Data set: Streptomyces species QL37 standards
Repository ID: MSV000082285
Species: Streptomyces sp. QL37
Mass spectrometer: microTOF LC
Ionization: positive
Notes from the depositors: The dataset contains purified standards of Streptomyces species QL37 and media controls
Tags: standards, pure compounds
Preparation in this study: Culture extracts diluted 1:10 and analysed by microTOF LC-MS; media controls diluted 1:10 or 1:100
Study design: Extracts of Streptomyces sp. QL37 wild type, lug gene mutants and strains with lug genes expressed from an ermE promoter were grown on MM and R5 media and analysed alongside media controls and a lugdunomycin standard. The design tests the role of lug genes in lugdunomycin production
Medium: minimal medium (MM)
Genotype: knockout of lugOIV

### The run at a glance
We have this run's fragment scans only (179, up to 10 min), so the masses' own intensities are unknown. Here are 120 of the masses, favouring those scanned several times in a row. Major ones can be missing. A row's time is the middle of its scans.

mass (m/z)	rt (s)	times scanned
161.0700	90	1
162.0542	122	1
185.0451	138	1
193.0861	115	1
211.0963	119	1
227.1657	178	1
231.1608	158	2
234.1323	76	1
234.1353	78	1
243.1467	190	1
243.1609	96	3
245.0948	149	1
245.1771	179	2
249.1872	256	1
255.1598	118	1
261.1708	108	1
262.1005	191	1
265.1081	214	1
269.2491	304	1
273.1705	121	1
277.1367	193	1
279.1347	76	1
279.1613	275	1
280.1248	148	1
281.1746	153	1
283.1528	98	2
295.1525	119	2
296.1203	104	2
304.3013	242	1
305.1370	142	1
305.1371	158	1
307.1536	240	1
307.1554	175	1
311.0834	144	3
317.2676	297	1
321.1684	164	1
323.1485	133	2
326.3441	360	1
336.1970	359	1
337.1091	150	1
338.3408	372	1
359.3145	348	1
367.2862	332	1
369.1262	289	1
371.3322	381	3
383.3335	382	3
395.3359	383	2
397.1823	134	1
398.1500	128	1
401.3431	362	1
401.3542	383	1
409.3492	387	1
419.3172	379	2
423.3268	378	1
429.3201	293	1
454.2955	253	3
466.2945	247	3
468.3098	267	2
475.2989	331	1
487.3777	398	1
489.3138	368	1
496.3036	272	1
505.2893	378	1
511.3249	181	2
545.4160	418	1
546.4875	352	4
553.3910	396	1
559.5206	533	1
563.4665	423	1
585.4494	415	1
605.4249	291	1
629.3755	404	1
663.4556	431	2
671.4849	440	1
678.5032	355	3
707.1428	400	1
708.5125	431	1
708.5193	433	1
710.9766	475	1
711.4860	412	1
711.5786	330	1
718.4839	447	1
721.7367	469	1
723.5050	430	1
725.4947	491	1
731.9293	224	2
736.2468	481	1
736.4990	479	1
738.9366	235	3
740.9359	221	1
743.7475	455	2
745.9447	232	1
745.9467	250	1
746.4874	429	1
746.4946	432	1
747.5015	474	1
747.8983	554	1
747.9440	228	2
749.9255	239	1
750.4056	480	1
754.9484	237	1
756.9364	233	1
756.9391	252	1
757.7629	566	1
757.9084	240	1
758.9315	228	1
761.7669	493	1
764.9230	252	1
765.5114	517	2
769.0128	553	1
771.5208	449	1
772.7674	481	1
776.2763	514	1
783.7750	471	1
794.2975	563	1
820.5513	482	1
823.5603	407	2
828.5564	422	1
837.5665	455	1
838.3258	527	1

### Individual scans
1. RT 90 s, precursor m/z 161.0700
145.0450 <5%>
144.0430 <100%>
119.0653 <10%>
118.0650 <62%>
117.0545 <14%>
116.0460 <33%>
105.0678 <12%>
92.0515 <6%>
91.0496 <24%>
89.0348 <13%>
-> C9H9N2O+; most likely C9H8N2O as [M+H]+. No structure assigned. (p = 1.00).
Peak assignments:
- 118.0650 C8H8N+
- 144.0430 C9H6NO+
Chance of each structure for C9H8N2O [M+H]+:
- 1H-indole-5-carboxamide, NC(=O)c1ccc2[nH]ccc2c1: 0.35
- 1H-indole-3-carboxamide, NC(=O)c1c[nH]c2ccccc12: 0.14
- 1H-indole-4-carboxamide, NC(=O)c1cccc2[nH]ccc12: 0.04
- other: 0.47

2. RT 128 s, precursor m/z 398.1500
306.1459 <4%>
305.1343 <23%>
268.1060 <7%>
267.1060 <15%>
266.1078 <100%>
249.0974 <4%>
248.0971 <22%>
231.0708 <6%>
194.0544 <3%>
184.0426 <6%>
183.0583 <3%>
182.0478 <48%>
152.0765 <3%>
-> [M+H]+ of C16H23N5O5S; best candidate, uncertain: 2-Methylthioribosyl-trans-zeatin, CSc1nc(NCC=C(C)CO)c2ncn(C3OC(CO)C(O)C3O)c2n1. (p = 0.66).
Peak assignments:
- 184.0426 C8H10NO2S+
- 266.1078 C11H16N5OS+
Chance of each structure for C16H23N5O5S [M+H]+:
- 2-Methylthioribosyl-trans-zeatin, CSc1nc(NCC=C(C)CO)c2ncn(C3OC(CO)C(O)C3O)c2n1: 0.66
- other: 0.34

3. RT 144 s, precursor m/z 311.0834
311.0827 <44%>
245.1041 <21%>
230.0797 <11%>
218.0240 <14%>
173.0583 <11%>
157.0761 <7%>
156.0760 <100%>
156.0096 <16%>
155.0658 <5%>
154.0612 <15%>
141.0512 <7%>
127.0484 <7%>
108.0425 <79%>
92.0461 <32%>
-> Sulfadimethoxine, C12H14N4O4S, [M+H]+, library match (level 2). SMILES COc1cc(NS(=O)(=O)c2ccc(N)cc2)nc(OC)n1 Could also be Sulfadoxine (COc1ncnc(NS(=O)(=O)c2ccc(N)cc2)c1OC).
Peak assignments:
- 127.0484 C5H7N2O2+
- 154.0612 C6H8N3O2+
- 156.0760 C6H10N3O2+
- 218.0240 C6H8N3O4S+
- 245.1041 C12H13N4O2+
- 311.0827 C12H15N4O4S+ precursor

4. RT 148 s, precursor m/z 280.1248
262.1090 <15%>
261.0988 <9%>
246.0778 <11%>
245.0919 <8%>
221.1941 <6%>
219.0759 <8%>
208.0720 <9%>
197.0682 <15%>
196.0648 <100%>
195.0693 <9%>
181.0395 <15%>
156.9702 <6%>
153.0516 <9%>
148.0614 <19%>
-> C12H18N5OS+; most likely C12H17N5OS as [M+H]+. No structure assigned. This scan alone may not settle the call. (p = 0.90).
Peak assignments:
- 148.0614 C6H6N5+
- 195.0693 C8H11N4S+
- 196.0648 C7H10N5S+
- 246.0778 C11H12N5S+
- 262.1090 C12H16N5S+

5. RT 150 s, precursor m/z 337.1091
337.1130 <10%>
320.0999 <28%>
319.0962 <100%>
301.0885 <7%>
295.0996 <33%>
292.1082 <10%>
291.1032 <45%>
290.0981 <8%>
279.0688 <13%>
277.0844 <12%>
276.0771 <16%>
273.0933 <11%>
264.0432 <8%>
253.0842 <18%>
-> C20H16O5, [M+H]+: 3-hydroxy-8-methoxy-3-methyl-2,4-dihydrobenzo[a]anthracene-1,7,12-trione or an isomer (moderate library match). COc1cccc2c1C(=O)c1ccc3c(c1C2=O)C(=O)CC(C)(O)C3.
Peak assignments:
- 253.0842 C16H13O3+
- 273.0933 C19H13O2+
- 277.0844 C18H13O3+
- 291.1032 C19H15O3+
- 295.0996 C18H15O4+
- 301.0885 C20H13O3+
- 319.0962 C20H15O4+

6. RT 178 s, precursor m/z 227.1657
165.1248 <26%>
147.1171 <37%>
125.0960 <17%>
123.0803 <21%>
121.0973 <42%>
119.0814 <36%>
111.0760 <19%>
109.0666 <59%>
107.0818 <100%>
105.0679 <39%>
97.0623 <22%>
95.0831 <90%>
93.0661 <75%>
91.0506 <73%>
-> C13H23O3+; most likely C13H22O3 as [M+H]+. No structure assigned. Some main peaks are unassigned, so the spectrum may be mixed.

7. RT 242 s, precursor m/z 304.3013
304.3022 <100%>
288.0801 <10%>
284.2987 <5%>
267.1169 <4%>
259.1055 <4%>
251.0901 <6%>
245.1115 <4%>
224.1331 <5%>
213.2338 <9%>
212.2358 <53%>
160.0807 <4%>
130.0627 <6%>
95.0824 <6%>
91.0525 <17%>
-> [M]+ of C21H38N; probably Benzododecinium, CCCCCCCCCCCC[N+](C)(C)Cc1ccccc1 or a near isomer. (p = 0.89).
Peak assignments:
- 91.0525 C7H7+
- 212.2358 C14H30N+
- 304.3022 C21H38N+ precursor

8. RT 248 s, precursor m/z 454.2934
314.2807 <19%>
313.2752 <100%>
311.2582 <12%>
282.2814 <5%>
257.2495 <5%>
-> [M+H]+ of LPE 16:0, C21H44NO7P (rule-based lipid annotation). The spectrum gives chain length, not branching or attachment site.
Peak assignments:
- 257.2495 C16H33O2+
- 282.2814 C18H36NO+
- 311.2582 C19H35O3+
- 313.2752 C19H37O3+

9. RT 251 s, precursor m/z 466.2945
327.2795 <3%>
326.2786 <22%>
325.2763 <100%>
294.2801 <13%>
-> Fragments are those of a lysophosphatidylethanolamine. Mass fits LPE 17:1, C22H44NO7P, as [M+H]+.
Peak assignments:
- 294.2801 C19H36NO+
- 325.2763 C20H37O3+

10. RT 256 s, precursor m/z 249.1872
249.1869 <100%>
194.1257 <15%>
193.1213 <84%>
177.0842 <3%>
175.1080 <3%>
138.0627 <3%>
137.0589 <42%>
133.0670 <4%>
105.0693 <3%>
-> Likely 3',5'-Bis(tert-butyl)-4'-hydroxyacetophenone, CC(=O)c1cc(C(C)(C)C)c(O)c(C(C)(C)C)c1 (C16H24O2, [M+H]+). (p = 0.85).
Peak assignments:
- 137.0589 C8H9O2+
- 193.1213 C12H17O2+ (piece *c1cc(C(C)=O)cc(C(C)(C)C)c1O)
- 249.1869 C16H25O2+ precursor
Chance of each structure for C16H24O2 [M+H]+:
- 3',5'-Bis(tert-butyl)-4'-hydroxyacetophenone, CC(=O)c1cc(C(C)(C)C)c(O)c(C(C)(C)C)c1: 0.85
- 1-(3,5-dibutyl-4-hydroxyphenyl)ethanone, CCCCc1cc(C(C)=O)cc(CCCC)c1O: 0.04
- other: 0.11

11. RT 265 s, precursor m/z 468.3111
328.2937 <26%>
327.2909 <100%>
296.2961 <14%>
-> lysophosphatidylethanolamine; LPE 17:0; C22H46NO7P; [M+H]+. The spectrum gives chain length, not branching or attachment site.
Peak assignments:
- 296.2961 C19H38NO+
- 327.2909 C20H39O3+

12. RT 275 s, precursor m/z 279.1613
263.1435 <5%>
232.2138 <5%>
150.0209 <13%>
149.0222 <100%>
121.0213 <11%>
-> C16H23O4+; most likely C16H22O4 as [M+H]+. No structure assigned. (p = 0.77).
Peak assignments:
- 149.0222 C8H5O3+
Chance of each structure for C16H22O4 [M+H]+:
- Diisobutyl phthalate, CC(C)COC(=O)c1ccccc1C(=O)OCC(C)C: 0.27
- Dibutyl phthalate, CCCCOC(=O)c1ccccc1C(=O)OCCCC: 0.05
- Octyl hydrogen phthalate, CCCCCCCCOC(=O)c1ccccc1C(=O)O: 0.04
- other: 0.64

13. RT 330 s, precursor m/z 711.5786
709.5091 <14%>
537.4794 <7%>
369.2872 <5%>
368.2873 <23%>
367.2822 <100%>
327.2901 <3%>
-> C40H80NaO8+; most likely C20H40O4 as [2M+Na]+. No structure assigned. Another ion of the same compound would help confirm this. (p = 0.75).
Peak assignments:
- 537.4794 C32H66NaO4+

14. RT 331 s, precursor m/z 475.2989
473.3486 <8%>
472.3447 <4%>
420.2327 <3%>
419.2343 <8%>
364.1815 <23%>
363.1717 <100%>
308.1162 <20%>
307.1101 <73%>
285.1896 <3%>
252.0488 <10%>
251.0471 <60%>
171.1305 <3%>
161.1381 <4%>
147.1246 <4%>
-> [M+H]+ of C28H43O4P; best candidate, uncertain: bis(2,4-ditert-butylphenyl) hydrogen phosphate, CC(C)(C)c1ccc(OP(=O)(O)Oc2ccc(C(C)(C)C)cc2C(C)(C)C)c(C(C)(C)C)c1. (p = 0.56).
Peak assignments:
- 307.1101 C16H20O4P+
- 363.1717 C20H28O4P+
- 419.2343 C24H36O4P+
Chance of each structure for C28H43O4P [M+H]+:
- bis(2,4-ditert-butylphenyl) hydrogen phosphate, CC(C)(C)c1ccc(OP(=O)(O)Oc2ccc(C(C)(C)C)cc2C(C)(C)C)c(C(C)(C)C)c1: 0.56
- other: 0.44

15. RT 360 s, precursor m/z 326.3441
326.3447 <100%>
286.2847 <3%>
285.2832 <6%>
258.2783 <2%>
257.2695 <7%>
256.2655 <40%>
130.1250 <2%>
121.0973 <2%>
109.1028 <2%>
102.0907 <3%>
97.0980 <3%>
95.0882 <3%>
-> C21H44NO+; most likely C21H43NO as [M+H]+. No structure assigned. (p = 0.95).
Peak assignments:
- 102.0907 C5H12NO+
- 109.1028 C8H13+
- 256.2655 C16H34NO+
- 258.2783 C16H36NO+
- 326.3447 C21H44NO+ precursor
Chance of each structure for C21H43NO [M+H]+:
- amylamine-C16:0, CCCCCCCCCCCCCCCC(=O)NCCCCC: 0.16
- N-(3-methylbutyl)hexadecanamide, CCCCCCCCCCCCCCCC(=O)NCCC(C)C: 0.10
- CCCCCCCCCCCCCCCC(=O)NCC(C)CC (in silico): 0.06
- other: 0.68

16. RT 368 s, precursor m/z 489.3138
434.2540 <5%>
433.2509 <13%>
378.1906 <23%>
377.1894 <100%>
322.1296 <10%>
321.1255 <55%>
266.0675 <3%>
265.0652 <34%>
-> C29H46O4P+; most likely C29H45O4P as [M+H]+. No structure assigned. (p = 0.96).
Peak assignments:
- 321.1255 C17H22O4P+
- 377.1894 C21H30O4P+
- 433.2509 C25H38O4P+

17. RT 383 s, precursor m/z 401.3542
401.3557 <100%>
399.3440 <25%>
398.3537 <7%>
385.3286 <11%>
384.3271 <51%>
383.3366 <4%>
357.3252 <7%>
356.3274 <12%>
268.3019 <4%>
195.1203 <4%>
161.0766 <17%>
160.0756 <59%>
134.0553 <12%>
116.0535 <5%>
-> Tentatively 3-[2-(hexadecylamino)ethyl]-1H-indol-5-ol, CCCCCCCCCCCCCCCCNCCc1c[nH]c2ccc(O)cc12 or a related isomer (C26H44N2O, [M+H]+). (p = 0.52). Likely class: Indoles and derivatives.
Peak assignments:
- 160.0756 C10H10NO+
- 268.3019 C18H38N+
- 356.3274 C25H42N+
- 357.3252 C24H41N2+
- 384.3271 C26H42NO+
- 401.3557 C26H45N2O+ precursor

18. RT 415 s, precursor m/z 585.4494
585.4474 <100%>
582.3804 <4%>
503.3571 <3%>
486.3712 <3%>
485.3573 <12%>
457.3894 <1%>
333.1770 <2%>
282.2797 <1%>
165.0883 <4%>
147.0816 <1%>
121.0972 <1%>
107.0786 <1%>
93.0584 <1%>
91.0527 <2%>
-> C35H62NaO5+; most likely C35H62O5 as [M+Na]+. No structure assigned. Another ion of the same compound would help confirm this. (p = 0.85).
Peak assignments:
- 147.0816 C10H11O+
- 165.0883 C8H14NaO2+
- 457.3894 C27H53O5+
- 485.3573 C29H50NaO4+
- 585.4474 C35H62NaO5+ precursor

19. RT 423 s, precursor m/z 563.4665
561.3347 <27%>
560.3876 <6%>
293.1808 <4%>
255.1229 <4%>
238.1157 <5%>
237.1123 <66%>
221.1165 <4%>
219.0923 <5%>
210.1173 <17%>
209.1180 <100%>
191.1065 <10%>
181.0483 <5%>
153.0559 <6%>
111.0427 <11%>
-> C35H63O5+; most likely C35H62O5 as [M+H]+. No structure assigned. (p = 0.92).
Peak assignments:
- 111.0427 C6H7O2+
- 153.0559 C8H9O3+
- 181.0483 C9H9O4+
- 191.1065 C12H15O2+
- 209.1180 C12H17O3+
- 237.1123 C13H17O4+

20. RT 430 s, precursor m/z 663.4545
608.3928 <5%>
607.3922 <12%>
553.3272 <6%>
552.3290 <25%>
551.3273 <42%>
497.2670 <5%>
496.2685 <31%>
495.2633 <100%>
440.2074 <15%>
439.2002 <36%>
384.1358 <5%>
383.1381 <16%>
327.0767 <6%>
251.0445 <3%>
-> [M+H]+, C42H63O4P, CC(C)(C)c1ccc(OP(=O)(Oc2ccc(C(C)(C)C)cc2C(C)(C)C)Oc2ccc(C(C)(C)C)cc2C(C)(C)C)c(C(C)(C)C)c1, Tris(2,4-di-tert-butylphenyl)phosphate [level 2].
Peak assignments:
- 383.1381 C22H24O4P+
- 439.2002 C26H32O4P+
- 495.2633 C30H40O4P+
- 551.3273 C34H48O4P+
- 607.3922 C38H56O4P+

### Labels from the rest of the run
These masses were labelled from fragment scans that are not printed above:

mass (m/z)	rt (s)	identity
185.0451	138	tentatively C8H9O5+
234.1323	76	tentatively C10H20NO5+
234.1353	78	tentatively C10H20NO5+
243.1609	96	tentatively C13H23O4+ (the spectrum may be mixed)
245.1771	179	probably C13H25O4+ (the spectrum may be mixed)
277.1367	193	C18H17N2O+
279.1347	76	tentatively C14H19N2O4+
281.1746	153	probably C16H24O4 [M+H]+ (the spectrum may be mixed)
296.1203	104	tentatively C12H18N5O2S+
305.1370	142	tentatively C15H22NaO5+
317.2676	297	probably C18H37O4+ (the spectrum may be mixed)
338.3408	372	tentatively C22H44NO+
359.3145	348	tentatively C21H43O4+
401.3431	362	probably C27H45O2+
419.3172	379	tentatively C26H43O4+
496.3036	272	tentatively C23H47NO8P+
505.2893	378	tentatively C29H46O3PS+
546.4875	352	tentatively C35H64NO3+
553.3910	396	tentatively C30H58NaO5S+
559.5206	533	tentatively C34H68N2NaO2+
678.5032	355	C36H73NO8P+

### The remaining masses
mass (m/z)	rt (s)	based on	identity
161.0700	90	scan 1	probably C9H8N2O [M+H]+
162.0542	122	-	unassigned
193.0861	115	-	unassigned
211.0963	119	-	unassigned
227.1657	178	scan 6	probably C13H22O3 [M+H]+ (the spectrum may be mixed)
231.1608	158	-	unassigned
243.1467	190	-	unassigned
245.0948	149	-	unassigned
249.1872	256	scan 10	likely 3',5'-Bis(tert-butyl)-4'-hydroxyacetophenone, C16H24O2 [M+H]+, usually a lab contaminant
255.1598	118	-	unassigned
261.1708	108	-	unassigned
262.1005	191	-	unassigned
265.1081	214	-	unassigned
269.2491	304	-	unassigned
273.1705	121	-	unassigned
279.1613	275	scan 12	probably C16H22O4 [M+H]+
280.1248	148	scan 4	probably C12H17N5OS [M+H]+
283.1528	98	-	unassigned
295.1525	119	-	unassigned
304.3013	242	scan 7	likely Benzododecinium or an isomer, C21H38N [M]+, usually a lab contaminant
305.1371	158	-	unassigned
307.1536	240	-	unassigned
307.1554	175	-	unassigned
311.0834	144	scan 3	putatively Sulfadimethoxine or an isomer, C12H14N4O4S [M+H]+, often an added standard
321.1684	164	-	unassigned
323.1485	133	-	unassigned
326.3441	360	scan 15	probably C21H43NO [M+H]+
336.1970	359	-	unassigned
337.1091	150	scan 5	tentatively 3-hydroxy-8-methoxy-3-methyl-2,4-dihydrobenzo[a]anthracene-1,7,12-trione or an isomer, C20H16O5 [M+H]+
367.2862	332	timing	probably [M+Na]+ of the molecule that gives 711.5786 (C20H40O4)
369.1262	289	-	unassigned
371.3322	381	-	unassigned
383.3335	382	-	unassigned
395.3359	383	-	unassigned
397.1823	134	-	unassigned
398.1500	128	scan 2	tentatively 2-Methylthioribosyl-trans-zeatin, C16H23N5O5S [M+H]+
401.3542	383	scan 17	tentatively 3-[2-(hexadecylamino)ethyl]-1H-indol-5-ol or an isomer, C26H44N2O [M+H]+
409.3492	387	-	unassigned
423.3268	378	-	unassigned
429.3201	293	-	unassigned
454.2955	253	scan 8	LPE 16:0, C21H44NO7P [M+H]+
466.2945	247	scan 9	LPE 17:1, C22H44NO7P [M+H]+
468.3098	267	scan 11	LPE 17:0, C22H46NO7P [M+H]+
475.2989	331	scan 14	tentatively bis(2,4-ditert-butylphenyl) hydrogen phosphate, C28H43O4P [M+H]+, usually a lab contaminant
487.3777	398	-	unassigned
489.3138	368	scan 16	probably C29H45O4P [M+H]+
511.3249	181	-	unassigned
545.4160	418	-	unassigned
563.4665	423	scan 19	probably C35H62O5 [M+H]+
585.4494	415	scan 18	probably C35H62O5 [M+Na]+
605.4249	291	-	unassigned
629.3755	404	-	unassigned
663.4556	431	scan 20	putatively Tris(2,4-di-tert-butylphenyl)phosphate, C42H63O4P [M+H]+, usually a lab contaminant
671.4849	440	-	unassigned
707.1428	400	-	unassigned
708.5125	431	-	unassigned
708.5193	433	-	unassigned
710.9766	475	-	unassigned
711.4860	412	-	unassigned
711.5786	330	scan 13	probably C20H40O4 [2M+Na]+
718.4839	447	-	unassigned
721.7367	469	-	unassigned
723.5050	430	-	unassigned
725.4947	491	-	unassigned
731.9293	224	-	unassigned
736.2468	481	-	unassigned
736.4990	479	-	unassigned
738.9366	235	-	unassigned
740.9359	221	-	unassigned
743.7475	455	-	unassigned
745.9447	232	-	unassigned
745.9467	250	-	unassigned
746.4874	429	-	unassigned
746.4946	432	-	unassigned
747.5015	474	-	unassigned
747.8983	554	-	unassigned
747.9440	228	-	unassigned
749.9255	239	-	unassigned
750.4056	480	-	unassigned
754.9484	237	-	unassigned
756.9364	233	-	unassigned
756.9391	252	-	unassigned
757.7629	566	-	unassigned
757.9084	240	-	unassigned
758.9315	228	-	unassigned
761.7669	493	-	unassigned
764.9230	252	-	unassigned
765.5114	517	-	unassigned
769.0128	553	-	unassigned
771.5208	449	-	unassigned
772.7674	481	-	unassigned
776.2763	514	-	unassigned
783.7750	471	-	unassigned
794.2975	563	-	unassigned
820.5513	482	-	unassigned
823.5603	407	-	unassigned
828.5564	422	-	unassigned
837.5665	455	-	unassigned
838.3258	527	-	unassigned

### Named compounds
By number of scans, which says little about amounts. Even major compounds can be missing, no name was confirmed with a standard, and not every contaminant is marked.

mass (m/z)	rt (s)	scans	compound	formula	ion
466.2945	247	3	LPE 17:1	C22H44NO7P	[M+H]+
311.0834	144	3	putatively Sulfadimethoxine or an isomer, often an added standard	C12H14N4O4S	[M+H]+
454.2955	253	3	LPE 16:0	C21H44NO7P	[M+H]+
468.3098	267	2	LPE 17:0	C22H46NO7P	[M+H]+
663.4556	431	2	putatively Tris(2,4-di-tert-butylphenyl)phosphate, usually a lab contaminant	C42H63O4P	[M+H]+
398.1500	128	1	tentatively 2-Methylthioribosyl-trans-zeatin	C16H23N5O5S	[M+H]+
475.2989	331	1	tentatively bis(2,4-ditert-butylphenyl) hydrogen phosphate, usually a lab contaminant	C28H43O4P	[M+H]+
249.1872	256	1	likely 3',5'-Bis(tert-butyl)-4'-hydroxyacetophenone, usually a lab contaminant	C16H24O2	[M+H]+
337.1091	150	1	tentatively 3-hydroxy-8-methoxy-3-methyl-2,4-dihydrobenzo[a]anthracene-1,7,12-trione or an isomer	C20H16O5	[M+H]+
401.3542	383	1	tentatively 3-[2-(hexadecylamino)ethyl]-1H-indol-5-ol or an isomer	C26H44N2O	[M+H]+
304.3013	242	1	likely Benzododecinium or an isomer, usually a lab contaminant	C21H38N	[M]+